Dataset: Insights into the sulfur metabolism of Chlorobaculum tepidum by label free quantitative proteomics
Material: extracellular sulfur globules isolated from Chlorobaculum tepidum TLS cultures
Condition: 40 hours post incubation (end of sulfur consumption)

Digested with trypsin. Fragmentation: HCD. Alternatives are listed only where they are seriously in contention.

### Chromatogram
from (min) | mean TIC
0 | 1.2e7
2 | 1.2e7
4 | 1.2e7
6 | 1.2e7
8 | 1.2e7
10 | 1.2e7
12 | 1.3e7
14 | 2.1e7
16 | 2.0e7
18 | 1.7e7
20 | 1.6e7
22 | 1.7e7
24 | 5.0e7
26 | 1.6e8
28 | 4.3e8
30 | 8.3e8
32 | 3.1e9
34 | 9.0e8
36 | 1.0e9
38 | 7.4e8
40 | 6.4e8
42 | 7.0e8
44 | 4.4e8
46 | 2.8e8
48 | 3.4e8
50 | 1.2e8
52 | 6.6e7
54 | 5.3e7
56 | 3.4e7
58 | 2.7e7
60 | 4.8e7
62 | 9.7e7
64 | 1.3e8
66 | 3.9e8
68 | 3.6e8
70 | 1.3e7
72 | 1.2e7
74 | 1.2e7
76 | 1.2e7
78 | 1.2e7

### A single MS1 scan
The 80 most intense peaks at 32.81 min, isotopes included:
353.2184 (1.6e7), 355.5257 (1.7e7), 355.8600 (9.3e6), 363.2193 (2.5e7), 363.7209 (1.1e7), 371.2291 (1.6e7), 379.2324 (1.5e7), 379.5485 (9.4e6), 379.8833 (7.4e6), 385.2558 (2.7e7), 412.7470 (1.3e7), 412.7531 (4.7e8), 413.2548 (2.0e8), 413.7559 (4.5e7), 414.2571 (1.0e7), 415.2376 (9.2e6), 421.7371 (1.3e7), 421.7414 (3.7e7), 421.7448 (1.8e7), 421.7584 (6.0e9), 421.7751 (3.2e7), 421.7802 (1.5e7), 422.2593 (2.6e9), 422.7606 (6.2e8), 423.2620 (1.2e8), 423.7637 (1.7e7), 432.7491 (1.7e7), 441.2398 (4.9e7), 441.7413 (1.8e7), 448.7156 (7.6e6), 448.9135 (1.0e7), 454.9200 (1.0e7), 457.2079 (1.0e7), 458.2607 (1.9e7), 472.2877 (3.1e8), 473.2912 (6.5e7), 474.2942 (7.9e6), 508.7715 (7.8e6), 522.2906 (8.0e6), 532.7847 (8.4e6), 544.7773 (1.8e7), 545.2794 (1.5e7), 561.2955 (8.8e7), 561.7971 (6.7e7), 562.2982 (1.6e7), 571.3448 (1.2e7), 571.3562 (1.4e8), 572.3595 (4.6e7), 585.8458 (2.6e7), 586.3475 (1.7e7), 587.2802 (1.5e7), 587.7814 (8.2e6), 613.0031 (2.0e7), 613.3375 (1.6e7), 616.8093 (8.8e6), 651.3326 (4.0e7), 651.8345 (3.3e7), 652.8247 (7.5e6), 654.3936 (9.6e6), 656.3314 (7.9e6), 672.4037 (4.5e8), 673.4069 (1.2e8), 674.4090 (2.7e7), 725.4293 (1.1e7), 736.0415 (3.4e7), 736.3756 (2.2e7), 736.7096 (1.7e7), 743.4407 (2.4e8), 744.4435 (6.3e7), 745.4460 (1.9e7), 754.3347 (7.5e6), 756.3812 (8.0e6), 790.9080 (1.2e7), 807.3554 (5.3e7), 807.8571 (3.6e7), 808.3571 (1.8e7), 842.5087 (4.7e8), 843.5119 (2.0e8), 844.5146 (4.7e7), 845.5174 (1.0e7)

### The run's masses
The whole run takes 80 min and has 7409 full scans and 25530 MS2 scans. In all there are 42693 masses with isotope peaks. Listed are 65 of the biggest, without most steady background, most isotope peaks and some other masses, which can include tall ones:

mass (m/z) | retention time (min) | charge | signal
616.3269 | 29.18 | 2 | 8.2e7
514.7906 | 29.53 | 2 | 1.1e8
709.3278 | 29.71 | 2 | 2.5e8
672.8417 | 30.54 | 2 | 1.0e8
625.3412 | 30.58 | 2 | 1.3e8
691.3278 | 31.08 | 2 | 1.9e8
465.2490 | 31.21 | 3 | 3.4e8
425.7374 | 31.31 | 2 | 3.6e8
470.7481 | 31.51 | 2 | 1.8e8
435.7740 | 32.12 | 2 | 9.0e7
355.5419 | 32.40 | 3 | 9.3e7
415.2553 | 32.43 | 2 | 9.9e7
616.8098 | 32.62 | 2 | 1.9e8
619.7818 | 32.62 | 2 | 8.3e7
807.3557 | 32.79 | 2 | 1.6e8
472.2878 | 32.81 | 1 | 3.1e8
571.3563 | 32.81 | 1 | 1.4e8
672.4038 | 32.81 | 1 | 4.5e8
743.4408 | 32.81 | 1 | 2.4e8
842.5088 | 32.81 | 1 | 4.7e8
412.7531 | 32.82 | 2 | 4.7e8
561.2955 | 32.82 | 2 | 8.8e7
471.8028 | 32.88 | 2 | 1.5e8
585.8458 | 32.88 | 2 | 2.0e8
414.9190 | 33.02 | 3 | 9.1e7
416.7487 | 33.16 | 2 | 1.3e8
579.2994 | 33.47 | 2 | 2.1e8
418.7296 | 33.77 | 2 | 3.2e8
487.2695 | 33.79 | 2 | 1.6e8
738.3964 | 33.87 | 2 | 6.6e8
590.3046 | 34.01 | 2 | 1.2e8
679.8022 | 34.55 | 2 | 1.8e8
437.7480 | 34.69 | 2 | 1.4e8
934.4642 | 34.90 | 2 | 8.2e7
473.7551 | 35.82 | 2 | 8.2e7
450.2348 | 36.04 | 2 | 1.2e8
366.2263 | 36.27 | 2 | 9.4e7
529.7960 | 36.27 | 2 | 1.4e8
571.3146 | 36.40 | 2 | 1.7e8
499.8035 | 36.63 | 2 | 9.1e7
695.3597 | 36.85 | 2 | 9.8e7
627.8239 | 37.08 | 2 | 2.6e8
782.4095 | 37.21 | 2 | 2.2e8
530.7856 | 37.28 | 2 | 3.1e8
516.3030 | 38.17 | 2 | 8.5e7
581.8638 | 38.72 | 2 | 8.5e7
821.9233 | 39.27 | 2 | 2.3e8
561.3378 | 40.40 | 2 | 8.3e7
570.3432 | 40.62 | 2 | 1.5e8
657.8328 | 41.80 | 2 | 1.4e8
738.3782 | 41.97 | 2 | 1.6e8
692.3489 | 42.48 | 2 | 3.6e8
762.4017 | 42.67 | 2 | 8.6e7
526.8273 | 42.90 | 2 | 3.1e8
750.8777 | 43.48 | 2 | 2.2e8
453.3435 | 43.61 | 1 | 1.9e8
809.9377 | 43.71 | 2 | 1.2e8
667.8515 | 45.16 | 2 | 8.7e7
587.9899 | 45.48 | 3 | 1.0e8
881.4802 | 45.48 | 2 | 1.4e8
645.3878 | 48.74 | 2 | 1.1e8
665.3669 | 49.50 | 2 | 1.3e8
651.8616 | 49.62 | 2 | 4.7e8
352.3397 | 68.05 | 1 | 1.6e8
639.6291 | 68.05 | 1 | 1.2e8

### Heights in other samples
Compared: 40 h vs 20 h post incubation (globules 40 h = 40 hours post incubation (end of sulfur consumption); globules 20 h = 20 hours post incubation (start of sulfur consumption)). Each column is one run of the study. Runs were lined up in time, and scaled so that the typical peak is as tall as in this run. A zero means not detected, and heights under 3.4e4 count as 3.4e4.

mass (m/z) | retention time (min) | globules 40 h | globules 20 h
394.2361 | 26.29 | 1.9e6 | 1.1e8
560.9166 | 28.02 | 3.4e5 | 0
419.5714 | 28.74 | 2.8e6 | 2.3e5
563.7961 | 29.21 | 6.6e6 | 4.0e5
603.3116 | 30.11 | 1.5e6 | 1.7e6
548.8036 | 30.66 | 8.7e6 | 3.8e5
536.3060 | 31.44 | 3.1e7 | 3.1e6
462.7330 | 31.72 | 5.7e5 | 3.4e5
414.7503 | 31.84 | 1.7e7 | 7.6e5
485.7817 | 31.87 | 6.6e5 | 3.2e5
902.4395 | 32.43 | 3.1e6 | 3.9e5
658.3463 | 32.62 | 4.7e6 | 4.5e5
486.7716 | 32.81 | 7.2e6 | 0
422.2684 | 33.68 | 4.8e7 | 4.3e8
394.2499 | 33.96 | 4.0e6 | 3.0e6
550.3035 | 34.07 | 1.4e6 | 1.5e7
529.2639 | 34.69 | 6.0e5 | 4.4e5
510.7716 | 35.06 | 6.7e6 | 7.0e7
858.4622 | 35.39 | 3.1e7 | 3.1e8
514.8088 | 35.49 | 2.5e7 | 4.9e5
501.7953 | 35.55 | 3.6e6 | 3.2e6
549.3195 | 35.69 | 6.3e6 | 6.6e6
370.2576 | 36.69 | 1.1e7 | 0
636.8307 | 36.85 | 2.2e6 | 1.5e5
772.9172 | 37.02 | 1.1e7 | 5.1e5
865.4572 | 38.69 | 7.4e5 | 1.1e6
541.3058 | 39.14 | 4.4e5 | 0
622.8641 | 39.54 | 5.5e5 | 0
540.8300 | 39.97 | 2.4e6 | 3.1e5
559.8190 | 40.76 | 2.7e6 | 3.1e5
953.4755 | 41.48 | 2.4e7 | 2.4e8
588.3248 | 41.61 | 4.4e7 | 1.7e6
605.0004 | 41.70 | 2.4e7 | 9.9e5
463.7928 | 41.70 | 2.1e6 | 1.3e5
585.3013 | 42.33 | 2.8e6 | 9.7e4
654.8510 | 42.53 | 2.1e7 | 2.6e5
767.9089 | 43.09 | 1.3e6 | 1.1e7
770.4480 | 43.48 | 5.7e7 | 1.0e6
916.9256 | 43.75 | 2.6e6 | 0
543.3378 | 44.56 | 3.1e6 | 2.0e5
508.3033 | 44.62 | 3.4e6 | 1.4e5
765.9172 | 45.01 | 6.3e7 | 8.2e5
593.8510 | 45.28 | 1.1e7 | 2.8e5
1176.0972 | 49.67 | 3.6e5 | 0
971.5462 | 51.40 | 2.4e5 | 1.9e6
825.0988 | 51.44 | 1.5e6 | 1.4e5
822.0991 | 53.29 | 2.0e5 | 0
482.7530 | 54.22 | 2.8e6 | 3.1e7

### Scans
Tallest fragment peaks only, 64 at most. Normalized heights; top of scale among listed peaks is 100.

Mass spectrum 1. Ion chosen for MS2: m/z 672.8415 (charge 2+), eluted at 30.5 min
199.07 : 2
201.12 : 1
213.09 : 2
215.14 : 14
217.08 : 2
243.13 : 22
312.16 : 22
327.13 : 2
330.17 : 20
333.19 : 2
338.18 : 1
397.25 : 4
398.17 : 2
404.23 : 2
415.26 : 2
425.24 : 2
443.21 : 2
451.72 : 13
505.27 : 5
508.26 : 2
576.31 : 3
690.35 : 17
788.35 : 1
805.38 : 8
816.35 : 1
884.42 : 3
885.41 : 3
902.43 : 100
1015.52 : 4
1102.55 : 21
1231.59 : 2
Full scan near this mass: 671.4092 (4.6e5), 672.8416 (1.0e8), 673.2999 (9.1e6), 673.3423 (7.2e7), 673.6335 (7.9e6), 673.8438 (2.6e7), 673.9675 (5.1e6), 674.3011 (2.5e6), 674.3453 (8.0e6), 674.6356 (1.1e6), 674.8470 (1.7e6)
Peaks accounted for: y9 902.43; b3-H2O 312.16; b2 243.13; y11 1102.55; b3 330.17; y7 690.35; a2 215.14; y9 2+ 451.72; y8 805.38; y5 505.27; y10 1015.52; y6 576.31; y9-NH3 885.41; y9-H2O 884.42; y4 404.23; int. PDN 327.13; int. PD 213.09; b4-H2O 425.24; y10 2+ 508.26; int. ES-H2O 199.07; y12 1231.59; y9-NH3 2+ 443.21; int. PDNA 398.17; y3 333.19; int. ES 217.08; int. SL 201.12; y8-NH3 788.35
Peptide call: LESLPDNATASAR (confidence 0.99)
From: Serine protease (CT1447, Q8KCH4)

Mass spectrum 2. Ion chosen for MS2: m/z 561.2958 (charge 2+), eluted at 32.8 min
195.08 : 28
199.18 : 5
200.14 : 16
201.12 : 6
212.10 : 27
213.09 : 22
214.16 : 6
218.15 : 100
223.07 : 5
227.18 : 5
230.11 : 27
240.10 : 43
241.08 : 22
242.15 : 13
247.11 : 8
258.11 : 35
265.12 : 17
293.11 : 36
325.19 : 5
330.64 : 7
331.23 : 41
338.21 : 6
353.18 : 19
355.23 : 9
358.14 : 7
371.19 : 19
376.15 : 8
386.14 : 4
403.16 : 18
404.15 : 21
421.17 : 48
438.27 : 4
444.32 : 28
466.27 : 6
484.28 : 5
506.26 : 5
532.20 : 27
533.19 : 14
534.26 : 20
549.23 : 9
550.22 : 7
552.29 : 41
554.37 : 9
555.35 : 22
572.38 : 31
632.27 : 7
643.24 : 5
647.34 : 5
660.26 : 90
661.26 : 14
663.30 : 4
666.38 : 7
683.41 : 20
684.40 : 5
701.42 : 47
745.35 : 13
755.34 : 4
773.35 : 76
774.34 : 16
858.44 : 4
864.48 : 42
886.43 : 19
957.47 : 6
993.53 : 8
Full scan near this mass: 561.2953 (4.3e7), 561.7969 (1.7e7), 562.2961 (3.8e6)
Peaks accounted for: y2 218.15; b5-H2O 660.26; b6-H2O 773.35; b3 421.17; y6 701.42; b2-H2O 240.10; y7 864.48; y3 331.23; parent-H2O 2+ 552.29; int. EY 293.11; b2 258.11; y5 572.38; y4 444.32; b4-H2O 532.20; a2 230.11; b2-NH3 241.08; y5-NH3 555.35; b3-NH3 404.15; int. YEQL 534.26; y6-H2O 683.41; int. EQL-H2O 353.18; int. EQL 371.19; b7-H2O 886.43; b3-H2O 403.16; int. EY-CO 265.12; y2-H2O 200.14; b4-NH3 533.19; int. QL 242.15; int. QLI 355.23; y8 993.53; b4 550.22; b8-H2O 957.47; int. QL-CO 214.16; y2-NH3 201.12; int. LI-CO 199.18; int. LI 227.18; y6-NH3 684.40; int. EQLI 484.28
Peptide call: QEYEQLIAK (confidence 0.99)
From: Keratin, type I cytoskeletal 9 (KRT9, P35527, Homo sapiens) (or a close relative), a common contaminant

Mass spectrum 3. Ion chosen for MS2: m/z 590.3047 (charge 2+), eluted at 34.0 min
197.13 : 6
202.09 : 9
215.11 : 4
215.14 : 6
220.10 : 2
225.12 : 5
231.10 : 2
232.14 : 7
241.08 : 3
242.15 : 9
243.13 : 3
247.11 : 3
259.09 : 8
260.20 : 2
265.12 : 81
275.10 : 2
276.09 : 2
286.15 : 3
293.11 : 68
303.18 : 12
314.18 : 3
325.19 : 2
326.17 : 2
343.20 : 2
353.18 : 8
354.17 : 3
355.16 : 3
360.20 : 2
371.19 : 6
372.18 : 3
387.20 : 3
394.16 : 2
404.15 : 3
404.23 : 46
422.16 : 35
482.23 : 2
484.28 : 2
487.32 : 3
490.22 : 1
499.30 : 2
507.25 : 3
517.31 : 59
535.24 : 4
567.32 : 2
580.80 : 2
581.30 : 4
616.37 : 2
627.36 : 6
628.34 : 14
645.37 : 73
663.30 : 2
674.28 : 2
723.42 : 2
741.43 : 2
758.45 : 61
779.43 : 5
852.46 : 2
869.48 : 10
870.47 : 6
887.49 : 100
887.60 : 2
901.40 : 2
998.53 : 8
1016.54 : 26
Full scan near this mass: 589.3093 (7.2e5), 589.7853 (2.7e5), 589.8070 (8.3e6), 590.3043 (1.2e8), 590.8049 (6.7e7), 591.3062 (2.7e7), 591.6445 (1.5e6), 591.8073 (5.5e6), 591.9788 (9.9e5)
Peaks accounted for: y8 887.49; a2 265.12; y6 645.37; b2 293.11; y7 758.45; y5 517.31; y4 404.23; b3 422.16; y9 1016.54; y6-NH3 628.34; y3 303.18; y8-H2O 869.48; int. LQ 242.15; y9-H2O 998.53; int. ELQ-H2O 353.18; int. EE 259.09; y2 232.14; y6-H2O 627.36; int. ELQ 371.19; int. IT-H2O 197.13; y8-NH3 870.47; int. IT 215.14; int. EL-H2O 225.12; b4 535.24; y2-NH3 215.11; parent-H2O 2+ 581.30; b3-H2O 404.15; y6-H2O 2+ 314.18; y3-NH3 286.15; int. EEL-H2O 354.17; int. EE-H2O 241.08; y4-NH3 387.20; a4 507.25; int. EEL 372.18; int. EL 243.13; a3 394.16; b5 663.30; y5-H2O 499.30; b2-H2O 275.10; y7-NH3 741.43; int. QIT 343.20; int. ELQI 484.28; int. QIT-H2O 325.19; int. EE-CO 231.10
Peptide call: YEELQITAGR (confidence 0.99)
From: Keratin, type II cytoskeletal 1 (KRT1, P04264, Homo sapiens) (or a close relative), a common contaminant

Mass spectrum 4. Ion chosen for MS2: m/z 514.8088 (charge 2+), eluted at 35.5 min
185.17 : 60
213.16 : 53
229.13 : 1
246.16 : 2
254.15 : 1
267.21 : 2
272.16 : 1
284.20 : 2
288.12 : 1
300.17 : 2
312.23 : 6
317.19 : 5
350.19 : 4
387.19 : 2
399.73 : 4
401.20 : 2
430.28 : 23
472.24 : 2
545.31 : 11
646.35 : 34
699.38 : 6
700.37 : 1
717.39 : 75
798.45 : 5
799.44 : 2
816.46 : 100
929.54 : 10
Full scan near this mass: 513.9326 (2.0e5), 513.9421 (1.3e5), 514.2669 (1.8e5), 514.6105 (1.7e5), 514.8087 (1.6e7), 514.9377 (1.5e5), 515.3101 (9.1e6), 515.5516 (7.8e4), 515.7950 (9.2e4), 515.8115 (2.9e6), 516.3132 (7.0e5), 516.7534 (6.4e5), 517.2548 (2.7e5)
Peaks accounted for: y8 816.46; y7 717.39; a2 185.17; b2 213.16; y6 646.35; y4 430.28; y5 545.31; y9 929.54; b3 312.23; y7-H2O 699.38; y8-H2O 798.45; y3 317.19; y8-H2O 2+ 399.73; y7-H2O 2+ 350.19; y2 246.16; int. ATDI 401.20; y3-NH3 300.17; int. VATD 387.19; int. LVA 284.20; y2-NH3 229.13; int. ATD 288.12; int. VAT-H2O 254.15; int. VAT 272.16
Peptide call: VLVATDIAAR (confidence 0.99)
From: DEAD-box ATP-dependent RNA helicase RhpA (deaD-2, Q8KDL3)

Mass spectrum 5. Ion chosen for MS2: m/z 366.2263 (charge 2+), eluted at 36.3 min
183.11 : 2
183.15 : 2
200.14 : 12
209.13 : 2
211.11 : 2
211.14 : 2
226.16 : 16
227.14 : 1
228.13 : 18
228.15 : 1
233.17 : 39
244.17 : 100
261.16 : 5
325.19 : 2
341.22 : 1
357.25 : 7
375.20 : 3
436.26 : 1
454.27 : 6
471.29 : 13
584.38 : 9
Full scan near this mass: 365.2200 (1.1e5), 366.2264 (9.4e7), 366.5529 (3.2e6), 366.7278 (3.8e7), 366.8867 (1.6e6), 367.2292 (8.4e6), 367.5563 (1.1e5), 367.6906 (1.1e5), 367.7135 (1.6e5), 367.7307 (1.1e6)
Peaks accounted for: y2 244.17; int. LF-CO 233.17; y2-H2O 226.16; y3 357.25; int. LF 261.16; b4 375.20; int. IP-CO 183.15; int. IP 211.14; y2-NH3 227.14
Peptide call: GLFGIPK (confidence 0.80)
From: DUF2141 domain-containing protein (CT1218, Q8KD37), if the peptide is right

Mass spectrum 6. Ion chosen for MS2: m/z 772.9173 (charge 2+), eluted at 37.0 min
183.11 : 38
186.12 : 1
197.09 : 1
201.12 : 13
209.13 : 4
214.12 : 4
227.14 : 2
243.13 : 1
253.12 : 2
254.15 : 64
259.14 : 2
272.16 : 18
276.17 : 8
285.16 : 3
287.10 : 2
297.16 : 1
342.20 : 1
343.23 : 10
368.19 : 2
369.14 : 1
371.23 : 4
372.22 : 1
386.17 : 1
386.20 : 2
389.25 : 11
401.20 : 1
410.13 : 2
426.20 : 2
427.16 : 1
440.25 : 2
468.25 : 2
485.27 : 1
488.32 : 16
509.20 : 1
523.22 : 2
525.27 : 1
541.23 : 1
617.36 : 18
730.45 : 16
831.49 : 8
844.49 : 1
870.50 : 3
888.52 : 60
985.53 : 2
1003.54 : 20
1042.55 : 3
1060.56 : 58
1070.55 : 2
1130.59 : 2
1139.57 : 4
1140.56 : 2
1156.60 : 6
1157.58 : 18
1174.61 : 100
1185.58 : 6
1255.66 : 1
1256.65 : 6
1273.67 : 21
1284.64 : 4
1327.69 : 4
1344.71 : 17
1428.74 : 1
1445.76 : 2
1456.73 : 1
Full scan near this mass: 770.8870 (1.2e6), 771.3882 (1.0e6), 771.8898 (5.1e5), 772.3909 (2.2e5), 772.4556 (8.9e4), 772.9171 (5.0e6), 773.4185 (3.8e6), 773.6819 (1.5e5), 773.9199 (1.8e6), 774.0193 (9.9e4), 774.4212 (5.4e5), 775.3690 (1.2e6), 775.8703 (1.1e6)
Peaks accounted for: y11 1174.61; b3-H2O 254.15; y8 888.52; y10 1060.56; b2-H2O 183.11; y12 1273.67; y9 1003.54; y11-NH3 1157.58; y5 617.36; b3 272.16; y13 1344.71; y6 730.45; y4 488.32; b2 201.12; y3 389.25; a4 343.23; y7 831.49; y2 276.17; b12 1156.60; y12-NH3 1256.65; y13-NH3 1327.69; int. VN 214.12; b4 371.23; y10-H2O 1042.55; y8-H2O 870.50; int. AVN 285.16; int. TAVN 386.20; int. NGD 287.10; y2-NH3 259.14; y9-H2O 985.53; y14 1445.76; b5-NH3 468.25; y3-NH3 372.22; b6-NH3 525.27; int. IE 243.13; b5 485.27; y12-H2O 1255.66; int. IEV 342.20; int. VN-CO 186.12; int. GTIE 401.20; int. VNGD 386.17; y14-NH3 1428.74
Peptide call: VTAVNGDGTIEVITR (confidence 0.99)
From: Uncharacterized protein (CT2069, Q8KAT6)

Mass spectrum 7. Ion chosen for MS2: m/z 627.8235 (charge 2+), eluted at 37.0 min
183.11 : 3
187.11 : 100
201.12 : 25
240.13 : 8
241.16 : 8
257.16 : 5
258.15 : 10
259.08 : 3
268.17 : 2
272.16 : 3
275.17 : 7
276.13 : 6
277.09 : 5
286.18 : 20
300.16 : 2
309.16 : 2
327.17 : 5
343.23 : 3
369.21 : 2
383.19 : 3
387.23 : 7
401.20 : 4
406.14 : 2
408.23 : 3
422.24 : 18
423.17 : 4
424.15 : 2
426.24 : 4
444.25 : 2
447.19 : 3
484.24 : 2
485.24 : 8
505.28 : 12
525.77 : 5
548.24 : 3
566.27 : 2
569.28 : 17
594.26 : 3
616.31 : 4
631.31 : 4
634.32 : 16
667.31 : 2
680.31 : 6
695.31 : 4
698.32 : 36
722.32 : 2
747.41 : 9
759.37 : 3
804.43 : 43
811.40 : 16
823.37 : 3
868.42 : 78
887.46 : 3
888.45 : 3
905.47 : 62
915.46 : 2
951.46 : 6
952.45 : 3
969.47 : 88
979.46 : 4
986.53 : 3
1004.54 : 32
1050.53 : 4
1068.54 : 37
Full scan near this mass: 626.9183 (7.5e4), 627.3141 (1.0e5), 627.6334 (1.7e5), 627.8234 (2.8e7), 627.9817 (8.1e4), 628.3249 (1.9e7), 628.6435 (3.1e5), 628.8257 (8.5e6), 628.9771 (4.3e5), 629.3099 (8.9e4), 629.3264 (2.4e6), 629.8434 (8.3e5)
Peaks accounted for: b2 187.11; y8 969.47; y7 868.42; y8-CH4SO 905.47; y7-CH4SO 804.43; y9 1068.54; y5 698.32; y9-CH4SO 1004.54; int. VT 201.12; b3 286.18; y3 422.24; y4 569.28; y5-CH4SO 634.32; y6 811.40; y4-CH4SO 505.28; y2-NH3 258.15; y6-CH4SO 747.41; y8 2+ 485.24; y2 275.17; b4 387.23; int. FQ 276.13; y8-H2O 951.46; y5-H2O 680.31; int. EM[Oxidation] 277.09; y2-H2O 257.16; y9-H2O 2+ 525.77; int. M[Oxidation]FQ 423.17; b5-H2O 426.24; y9-H2O 1050.53; int. TGIE 401.20; int. GIEM[Oxidation] 447.19; int. EM[Oxidation]-H2O 259.08; int. VT-H2O 183.11; int. TGI 272.16; y8-NH3 952.45; int. GIE 300.16; b3-H2O 268.17; b5 444.25; int. EM[Oxidation]F-H2O 406.14; int. EM[Oxidation]F 424.15; b4-H2O 369.21
Peptide call: SVVTGIEM[Oxidation]FQK (confidence 0.99)
From: Elongation factor Tu (tuf, Q8KAH0)

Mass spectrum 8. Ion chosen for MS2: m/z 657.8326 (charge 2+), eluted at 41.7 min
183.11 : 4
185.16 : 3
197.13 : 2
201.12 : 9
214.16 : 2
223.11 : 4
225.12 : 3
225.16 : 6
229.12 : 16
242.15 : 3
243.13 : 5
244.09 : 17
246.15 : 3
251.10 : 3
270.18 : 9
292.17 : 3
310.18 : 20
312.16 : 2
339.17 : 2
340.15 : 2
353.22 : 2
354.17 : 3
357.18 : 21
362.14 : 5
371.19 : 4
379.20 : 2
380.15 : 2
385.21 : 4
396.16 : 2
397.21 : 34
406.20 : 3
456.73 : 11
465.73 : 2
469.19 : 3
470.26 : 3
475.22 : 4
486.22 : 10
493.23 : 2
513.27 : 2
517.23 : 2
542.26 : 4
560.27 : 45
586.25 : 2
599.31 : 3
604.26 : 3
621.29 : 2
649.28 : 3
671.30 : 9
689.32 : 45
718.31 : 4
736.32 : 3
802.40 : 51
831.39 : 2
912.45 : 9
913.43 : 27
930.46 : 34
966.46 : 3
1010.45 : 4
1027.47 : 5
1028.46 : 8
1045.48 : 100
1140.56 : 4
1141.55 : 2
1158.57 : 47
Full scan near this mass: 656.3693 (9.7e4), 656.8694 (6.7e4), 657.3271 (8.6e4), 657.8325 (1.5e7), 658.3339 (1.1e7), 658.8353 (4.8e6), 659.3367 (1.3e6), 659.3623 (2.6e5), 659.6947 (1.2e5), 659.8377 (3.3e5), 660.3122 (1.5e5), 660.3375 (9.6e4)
Peaks accounted for: y8 1045.48; y6 802.40; y9 1158.57; y4 560.27; y5 689.32; y3 397.21; y7 930.46; y7-NH3 913.43; int. LDQ 357.18; y2 310.18; int. DQ 244.09; int. LD 229.12; y7-H2O 2+ 456.73; int. DQLE 486.22; b3 270.18; y5-H2O 671.30; y7-H2O 912.45; int. LD-CO 201.12; y8-NH3 1028.46; y8-H2O 1027.47; int. LE 243.13; int. EYS-H2O 362.14; b4 385.21; int. YS-CO 223.11; y9-H2O 1140.56; y4-H2O 542.26; int. QLE 371.19; int. YS 251.10; y2-H2O 292.17; int. LDQL 470.26; int. QL 242.15; int. LEY 406.20; int. LE-H2O 225.12; int. EYS 380.15; y3-H2O 379.20; int. QL-CO 214.16; int. LEYS 493.23; b5 513.27; y9-NH3 1141.55; y7 2+ 465.73
Peptide call: GVLDQLEYSYK (confidence 0.99)
From: Sulfite reductase, dissimilatory-type, alpha subunit (dsrA-1, Q8K5E9)

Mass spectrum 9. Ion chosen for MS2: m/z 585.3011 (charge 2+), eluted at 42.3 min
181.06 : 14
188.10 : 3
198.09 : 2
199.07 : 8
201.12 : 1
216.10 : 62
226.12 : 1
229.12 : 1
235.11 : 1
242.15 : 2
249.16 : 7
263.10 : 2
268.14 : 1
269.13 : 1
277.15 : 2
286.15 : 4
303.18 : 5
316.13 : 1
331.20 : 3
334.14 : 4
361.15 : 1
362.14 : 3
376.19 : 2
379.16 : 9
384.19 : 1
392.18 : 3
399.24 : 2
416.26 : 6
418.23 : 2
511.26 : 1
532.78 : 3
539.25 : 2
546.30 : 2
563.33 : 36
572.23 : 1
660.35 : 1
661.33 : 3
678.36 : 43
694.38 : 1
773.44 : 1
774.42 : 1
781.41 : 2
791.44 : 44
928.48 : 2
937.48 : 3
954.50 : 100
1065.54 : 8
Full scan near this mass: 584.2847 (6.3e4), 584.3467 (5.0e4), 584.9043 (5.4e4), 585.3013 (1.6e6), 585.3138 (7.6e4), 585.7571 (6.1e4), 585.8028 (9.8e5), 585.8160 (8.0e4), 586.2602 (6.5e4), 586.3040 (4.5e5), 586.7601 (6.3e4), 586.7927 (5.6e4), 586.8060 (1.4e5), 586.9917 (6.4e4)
Peaks accounted for: y7 954.50; b2 216.10; y6 791.44; y5 678.36; y4 563.33; b3 379.16; y8-NH3 1065.54; b2-NH3 199.07; int. YL-CO 249.16; y3 416.26; y2 303.18; y2-NH3 286.15; int. YLD 392.18; b3-NH3 362.14; a2 188.10; y8-H2O 2+ 532.78; y7-NH3 937.48; y5-NH3 661.33; int. LQ 242.15; b2-H2O 198.09; y3-NH3 399.24; int. YLDF 539.25; int. LDF 376.19; y4-NH3 546.30; int. YL 277.15; int. DF 263.10; int. LD 229.12; int. DF-CO 235.11; y6-NH3 774.42; b3-H2O 361.15; int. LD-CO 201.12; y5-H2O 660.35
Peptide call: SQYLDFLQR (confidence 0.99)
From: Malonyl-[acyl-carrier protein] O-methyltransferase (bioC, Q8KGB9)

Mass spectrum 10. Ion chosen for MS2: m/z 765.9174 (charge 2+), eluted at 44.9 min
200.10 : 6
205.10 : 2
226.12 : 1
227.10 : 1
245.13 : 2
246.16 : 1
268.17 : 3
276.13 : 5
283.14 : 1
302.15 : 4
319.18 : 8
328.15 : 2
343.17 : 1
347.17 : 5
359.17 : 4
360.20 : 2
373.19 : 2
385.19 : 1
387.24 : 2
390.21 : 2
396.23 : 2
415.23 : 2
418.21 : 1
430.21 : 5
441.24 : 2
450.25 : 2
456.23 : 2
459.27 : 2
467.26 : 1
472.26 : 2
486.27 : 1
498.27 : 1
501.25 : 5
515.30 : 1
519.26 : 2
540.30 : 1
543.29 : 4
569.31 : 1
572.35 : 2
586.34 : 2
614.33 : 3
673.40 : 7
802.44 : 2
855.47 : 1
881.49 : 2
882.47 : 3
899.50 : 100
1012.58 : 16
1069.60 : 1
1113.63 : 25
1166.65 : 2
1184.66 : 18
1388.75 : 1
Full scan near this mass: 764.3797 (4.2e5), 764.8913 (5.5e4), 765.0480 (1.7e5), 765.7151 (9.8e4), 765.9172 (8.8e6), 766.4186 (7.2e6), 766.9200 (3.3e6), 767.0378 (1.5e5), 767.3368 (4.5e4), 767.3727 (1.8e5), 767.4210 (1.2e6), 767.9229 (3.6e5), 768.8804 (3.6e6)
Peaks accounted for: y8 899.50; y10 1113.63; y11 1184.66; y9 1012.58; a4 319.18; y6 673.40; b3 200.10; int. AGF 276.13; b4 347.17; b6-H2O 501.25; b7-H2O 614.33; y8-NH3 882.47; y4 459.27; int. GF 205.10; y7 802.44; a5 390.21; int. TLPE 441.24; y11-H2O 1166.65; y8 2+ 450.25; int. PET 328.15; y3 360.20; y8-H2O 881.49; y5 572.35; b6 519.26; b5 418.21; int. PETLV 540.30; y13 1388.75; int. PE 227.10; y2 246.16; y3-NH3 343.17
Peptide call: AAGFATLPETLVNAR (confidence 0.99)
From: Helicase HerA central domain-containing protein (CT1094, Q8KDF6)

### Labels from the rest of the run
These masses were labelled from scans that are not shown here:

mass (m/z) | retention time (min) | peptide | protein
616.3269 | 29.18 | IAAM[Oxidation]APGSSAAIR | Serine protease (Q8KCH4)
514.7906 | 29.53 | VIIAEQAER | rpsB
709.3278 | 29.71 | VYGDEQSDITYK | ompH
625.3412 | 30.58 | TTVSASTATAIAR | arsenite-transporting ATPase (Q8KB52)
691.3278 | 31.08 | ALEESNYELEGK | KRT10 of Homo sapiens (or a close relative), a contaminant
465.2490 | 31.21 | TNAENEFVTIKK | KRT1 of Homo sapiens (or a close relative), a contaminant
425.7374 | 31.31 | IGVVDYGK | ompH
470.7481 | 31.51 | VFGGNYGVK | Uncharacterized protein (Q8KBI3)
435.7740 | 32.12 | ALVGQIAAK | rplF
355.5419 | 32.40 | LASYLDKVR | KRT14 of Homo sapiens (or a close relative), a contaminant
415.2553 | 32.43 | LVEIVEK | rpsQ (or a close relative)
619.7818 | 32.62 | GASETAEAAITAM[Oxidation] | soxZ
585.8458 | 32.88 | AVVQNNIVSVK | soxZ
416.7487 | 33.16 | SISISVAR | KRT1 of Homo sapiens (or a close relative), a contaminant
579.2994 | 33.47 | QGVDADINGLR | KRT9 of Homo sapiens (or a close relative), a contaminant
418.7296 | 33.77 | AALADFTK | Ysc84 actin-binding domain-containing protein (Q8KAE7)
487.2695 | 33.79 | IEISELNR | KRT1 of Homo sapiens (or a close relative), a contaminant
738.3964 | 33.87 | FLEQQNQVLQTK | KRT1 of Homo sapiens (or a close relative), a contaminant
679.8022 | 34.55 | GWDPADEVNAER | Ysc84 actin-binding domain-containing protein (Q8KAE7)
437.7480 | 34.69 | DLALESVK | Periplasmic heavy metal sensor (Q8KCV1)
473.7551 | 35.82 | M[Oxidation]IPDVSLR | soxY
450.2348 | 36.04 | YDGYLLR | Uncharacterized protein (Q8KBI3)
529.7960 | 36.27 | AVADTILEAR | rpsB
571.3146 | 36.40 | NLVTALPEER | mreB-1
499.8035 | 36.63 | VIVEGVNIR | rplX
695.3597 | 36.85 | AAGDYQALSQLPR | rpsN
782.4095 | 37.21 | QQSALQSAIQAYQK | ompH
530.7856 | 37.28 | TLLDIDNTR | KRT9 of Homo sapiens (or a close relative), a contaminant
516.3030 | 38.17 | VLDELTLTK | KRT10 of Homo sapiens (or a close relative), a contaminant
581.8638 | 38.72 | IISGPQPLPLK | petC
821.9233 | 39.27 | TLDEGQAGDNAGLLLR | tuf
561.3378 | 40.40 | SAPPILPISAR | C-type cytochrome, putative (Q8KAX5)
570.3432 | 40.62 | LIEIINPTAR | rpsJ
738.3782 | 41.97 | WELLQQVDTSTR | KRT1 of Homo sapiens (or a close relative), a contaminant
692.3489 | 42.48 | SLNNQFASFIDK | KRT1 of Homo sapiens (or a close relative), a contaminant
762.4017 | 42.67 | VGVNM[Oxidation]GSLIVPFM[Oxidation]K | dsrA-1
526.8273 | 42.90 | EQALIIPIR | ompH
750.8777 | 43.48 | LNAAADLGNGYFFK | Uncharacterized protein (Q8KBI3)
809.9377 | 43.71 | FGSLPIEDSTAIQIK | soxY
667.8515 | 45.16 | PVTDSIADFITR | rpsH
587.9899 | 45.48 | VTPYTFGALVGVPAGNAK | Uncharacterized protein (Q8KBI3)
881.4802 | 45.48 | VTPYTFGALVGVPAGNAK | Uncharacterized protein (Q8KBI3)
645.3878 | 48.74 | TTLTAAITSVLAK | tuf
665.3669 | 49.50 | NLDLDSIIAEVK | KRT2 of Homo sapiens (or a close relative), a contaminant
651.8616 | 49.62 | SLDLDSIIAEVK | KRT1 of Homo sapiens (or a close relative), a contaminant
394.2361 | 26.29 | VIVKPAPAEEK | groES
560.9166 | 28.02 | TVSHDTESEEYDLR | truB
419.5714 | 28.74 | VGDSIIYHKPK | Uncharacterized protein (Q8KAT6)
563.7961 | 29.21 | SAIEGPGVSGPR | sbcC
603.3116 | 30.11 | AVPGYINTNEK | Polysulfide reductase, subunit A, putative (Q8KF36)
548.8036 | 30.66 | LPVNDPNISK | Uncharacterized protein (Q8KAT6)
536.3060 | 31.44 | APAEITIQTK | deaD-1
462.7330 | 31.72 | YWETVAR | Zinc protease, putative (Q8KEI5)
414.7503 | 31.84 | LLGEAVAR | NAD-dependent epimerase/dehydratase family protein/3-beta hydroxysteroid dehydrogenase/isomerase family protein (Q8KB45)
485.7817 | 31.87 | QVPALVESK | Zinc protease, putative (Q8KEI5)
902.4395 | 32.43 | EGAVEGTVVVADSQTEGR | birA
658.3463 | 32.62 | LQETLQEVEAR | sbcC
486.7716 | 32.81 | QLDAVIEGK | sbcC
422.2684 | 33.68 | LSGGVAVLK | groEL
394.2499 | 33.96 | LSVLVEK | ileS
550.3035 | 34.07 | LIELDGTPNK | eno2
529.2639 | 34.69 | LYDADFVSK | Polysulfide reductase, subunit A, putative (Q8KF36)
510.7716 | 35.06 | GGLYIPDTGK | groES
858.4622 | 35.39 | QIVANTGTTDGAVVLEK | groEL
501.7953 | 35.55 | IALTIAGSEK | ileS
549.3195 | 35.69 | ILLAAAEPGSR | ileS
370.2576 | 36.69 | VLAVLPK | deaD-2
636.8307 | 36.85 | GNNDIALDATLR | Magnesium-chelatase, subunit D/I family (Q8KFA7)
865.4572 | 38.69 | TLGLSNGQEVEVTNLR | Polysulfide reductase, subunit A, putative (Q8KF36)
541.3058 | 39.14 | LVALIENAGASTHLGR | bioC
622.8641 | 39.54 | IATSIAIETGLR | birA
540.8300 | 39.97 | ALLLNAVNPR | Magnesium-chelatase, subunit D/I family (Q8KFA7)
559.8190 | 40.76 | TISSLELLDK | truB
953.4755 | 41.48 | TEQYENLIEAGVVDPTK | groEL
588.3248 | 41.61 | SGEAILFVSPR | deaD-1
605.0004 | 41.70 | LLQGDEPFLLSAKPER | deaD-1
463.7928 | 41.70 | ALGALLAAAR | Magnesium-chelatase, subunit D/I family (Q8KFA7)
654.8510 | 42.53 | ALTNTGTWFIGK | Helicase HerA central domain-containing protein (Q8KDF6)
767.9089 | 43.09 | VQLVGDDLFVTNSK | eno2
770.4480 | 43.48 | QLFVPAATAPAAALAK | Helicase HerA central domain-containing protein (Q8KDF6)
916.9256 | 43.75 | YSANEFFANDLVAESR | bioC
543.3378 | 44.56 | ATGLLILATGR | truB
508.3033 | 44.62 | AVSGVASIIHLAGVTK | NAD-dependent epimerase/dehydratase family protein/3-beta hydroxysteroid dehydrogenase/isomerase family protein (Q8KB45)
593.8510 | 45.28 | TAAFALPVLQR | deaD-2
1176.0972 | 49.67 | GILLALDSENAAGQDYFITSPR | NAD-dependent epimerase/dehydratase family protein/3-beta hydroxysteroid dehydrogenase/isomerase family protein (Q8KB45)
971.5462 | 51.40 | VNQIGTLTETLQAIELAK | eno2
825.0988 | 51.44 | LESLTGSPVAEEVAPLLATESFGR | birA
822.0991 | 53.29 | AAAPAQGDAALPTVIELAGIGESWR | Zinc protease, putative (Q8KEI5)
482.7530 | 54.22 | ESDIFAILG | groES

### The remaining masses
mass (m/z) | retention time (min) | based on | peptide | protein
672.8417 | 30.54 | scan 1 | LESLPDNATASAR | Serine protease (Q8KCH4)
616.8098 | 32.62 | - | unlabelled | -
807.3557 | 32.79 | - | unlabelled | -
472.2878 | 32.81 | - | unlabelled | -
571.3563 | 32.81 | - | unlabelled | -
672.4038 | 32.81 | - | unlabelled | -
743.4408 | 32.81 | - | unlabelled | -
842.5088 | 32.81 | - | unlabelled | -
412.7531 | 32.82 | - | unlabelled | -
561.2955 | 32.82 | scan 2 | QEYEQLIAK | KRT9 of Homo sapiens (or a close relative), a contaminant
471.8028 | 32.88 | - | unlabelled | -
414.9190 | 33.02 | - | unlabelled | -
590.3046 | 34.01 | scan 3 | YEELQITAGR | KRT1 of Homo sapiens (or a close relative), a contaminant
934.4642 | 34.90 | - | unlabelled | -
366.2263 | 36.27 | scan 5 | GLFGIPK (uncertain) | DUF2141 domain-containing protein (Q8KD37), if the peptide is right
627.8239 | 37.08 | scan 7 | SVVTGIEM[Oxidation]FQK | tuf
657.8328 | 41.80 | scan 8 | GVLDQLEYSYK | dsrA-1
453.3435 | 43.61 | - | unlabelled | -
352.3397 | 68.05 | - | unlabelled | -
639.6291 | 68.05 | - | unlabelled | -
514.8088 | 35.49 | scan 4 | VLVATDIAAR | deaD-2
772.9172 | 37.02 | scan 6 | VTAVNGDGTIEVITR | Uncharacterized protein (Q8KAT6)
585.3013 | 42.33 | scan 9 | SQYLDFLQR | bioC
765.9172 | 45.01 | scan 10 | AAGFATLPETLVNAR | Helicase HerA central domain-containing protein (Q8KDF6)

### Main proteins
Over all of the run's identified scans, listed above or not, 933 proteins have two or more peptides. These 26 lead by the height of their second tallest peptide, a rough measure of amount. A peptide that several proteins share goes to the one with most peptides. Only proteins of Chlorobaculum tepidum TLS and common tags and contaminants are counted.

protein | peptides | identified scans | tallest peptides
Keratin, type II cytoskeletal 1 (KRT1, P04264, Homo sapiens), a common contaminant | 44 | 98 | 6.6e8 4.7e8 3.9e8
Outer membrane protein OmpH (ompH, Q8KFR8) | 18 | 44 | 3.6e8 3.1e8 2.5e8
Elongation factor Tu (tuf, Q8KAH0) | 20 | 43 | 2.6e8 2.3e8 1.1e8
Keratin, type I cytoskeletal 9 (KRT9, P35527, Homo sapiens), a common contaminant | 31 | 57 | 3.1e8 2.1e8 8.8e7
Uncharacterized protein (CT1804, Q8KBI3) | 19 | 42 | 2.2e8 1.8e8 1.2e8
Ysc84 actin-binding domain-containing protein (CT2216, Q8KAE7) | 9 | 13 | 3.2e8 1.8e8 2.6e7
Small ribosomal subunit protein uS2 (rpsB, Q8KBK6) | 20 | 34 | 1.4e8 1.1e8 6.0e7
Keratin, type I cytoskeletal 10 (KRT10, P13645, Homo sapiens), a common contaminant | 25 | 40 | 1.9e8 8.7e7 8.5e7
Sulfite reductase, dissimilatory-type, alpha subunit (dsrA-1, Q8K5E9) | 21 | 45 | 1.4e8 8.6e7 8.1e7
Sulfur oxidation protein SoxZ (soxZ, Q8KDM8) | 8 | 12 | 2.0e8 8.3e7 2.2e7
C-type cytochrome, putative (CT2026, Q8KAX5) | 4 | 8 | 2.9e8 8.3e7 4.6e7
Serine protease (CT1447, Q8KCH4) | 23 | 41 | 1.0e8 8.2e7 5.8e7
Sulfur oxidation protein SoxY (soxY, Q8KDM9) | 7 | 15 | 1.2e8 8.2e7 2.1e7
Cell shape-determining protein MreB (mreB-1, Q8KEY5) | 31 | 45 | 1.7e8 8.1e7 7.0e7
Cytochrome c-555 (CT0075, Q8KG93) | 6 | 27 | 8.1e7 8.0e7 2.3e6
arsenite-transporting ATPase (CT1939, Q8KB52) | 25 | 55 | 1.3e8 7.6e7 7.6e7
Bacteriochlorophyll a protein (fmoA, Q46393) | 19 | 39 | 8.1e7 7.6e7 4.8e7
Keratin, type II cytoskeletal 2 epidermal (KRT2, P35908, Homo sapiens), a common contaminant | 26 | 36 | 1.3e8 7.6e7 6.8e7
Periplasmic heavy metal sensor (CT1309, Q8KCV1) | 14 | 20 | 1.4e8 7.6e7 5.5e7
Large ribosomal subunit protein uL6 (rplF, Q8KAI6) | 12 | 28 | 9.0e7 6.9e7 4.4e7
Keratin, type I cytoskeletal 14 (KRT14, P02533, Homo sapiens), a common contaminant | 31 | 39 | 9.3e7 6.7e7 6.7e7
Large ribosomal subunit protein bL19 (rplS, Q8KD91) | 6 | 12 | 7.4e7 6.6e7 1.8e7
Phosphate-binding protein (CT0895, Q8KDZ9) | 19 | 38 | 6.9e7 6.5e7 6.1e7
Small ribosomal subunit protein uS8 (rpsH, P59031) | 7 | 9 | 8.7e7 6.4e7 9.9e6
Porin domain-containing protein (CT0893, Q8KE01) | 20 | 25 | 6.6e7 5.9e7 3.1e7
Helicase HerA central domain-containing protein (CT1094, Q8KDF6) | 34 | 61 | 6.3e7 5.7e7 5.1e7

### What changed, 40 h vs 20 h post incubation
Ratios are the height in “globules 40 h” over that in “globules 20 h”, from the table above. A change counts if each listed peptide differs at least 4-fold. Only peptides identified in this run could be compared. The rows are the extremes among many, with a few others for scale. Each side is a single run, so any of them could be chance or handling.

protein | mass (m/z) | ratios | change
Helicase HerA central domain-containing protein (CT1094, Q8KDF6) | 765.9172, 770.4480, 654.8510 | 77, 57, 81 | higher in globules 40 h
DEAD-box ATP-dependent RNA helicase RhpA (deaD-2, Q8KDL3) | 514.8088, 593.8510, 370.2576 | 51, 39, over 320 | higher in globules 40 h
Malonyl-[acyl-carrier protein] O-methyltransferase (bioC, Q8KGB9) | 585.3013, 916.9256, 541.3058 | 29, over 76, over 13 | higher in globules 40 h
ATP-dependent RNA helicase DeaD (deaD-1, Q8KET5) | 588.3248, 536.3060, 605.0004 | 26, 10, 24 | higher in globules 40 h
NAD-dependent epimerase/dehydratase family protein/3-beta hydroxysteroid dehydrogenase/isomerase family protein (CT1949, Q8KB45) | 414.7503, 508.3033, 1176.0972 | 22, 24, over 11 | higher in globules 40 h
Uncharacterized protein (CT2069, Q8KAT6) | 772.9172, 548.8036, 419.5714 | 22, 23, 12 | higher in globules 40 h
Exonuclease SbcC (sbcC, Q8KDA7) | 486.7716, 563.7961, 658.3463 | over 210, 16, 10 | higher in globules 40 h
Magnesium-chelatase, subunit D/I family (CT0420, Q8KFA7) | 540.8300, 636.8307, 463.7928 | 7.7, 15, 16 | higher in globules 40 h
Bifunctional ligase/repressor BirA (birA, Q8KGB5) | 902.4395, 825.0988, 622.8641 | 7.9, 11, over 16 | higher in globules 40 h
tRNA pseudouridine synthase B (truB, Q8KFS9) | 543.3378, 559.8190, 560.9166 | 16, 8.7, over 10 | higher in globules 40 h
Zinc protease, putative (CT0704, Q8KEI5) | 485.7817, 462.7330, 822.0991 | 2.1, 1.7, over 5.9 | no clear change
Isoleucine--tRNA ligase (ileS, Q8KFL5) | 549.3195, 394.2499, 501.7953 | 0.95, 1.3, 1.1 | no clear change
Polysulfide reductase, subunit A, putative (CT0496, Q8KF36) | 603.3116, 865.4572, 529.2639 | 0.88, 0.673, 1.4 | no clear change
Enolase 2 (eno2, Q8KG25) | 550.3035, 767.9089, 971.5462 | 0.093, 0.12, 0.13 | lower in globules 40 h
Chaperonin GroEL (groEL, Q8KF02) | 422.2684, 858.4622, 953.4755 | 0.11, 0.1, 0.1 | lower in globules 40 h
Co-chaperonin GroES (groES, Q8KF03) | 510.7716, 482.7530, 394.2361 | 0.096, 0.09, 0.017 | lower in globules 40 h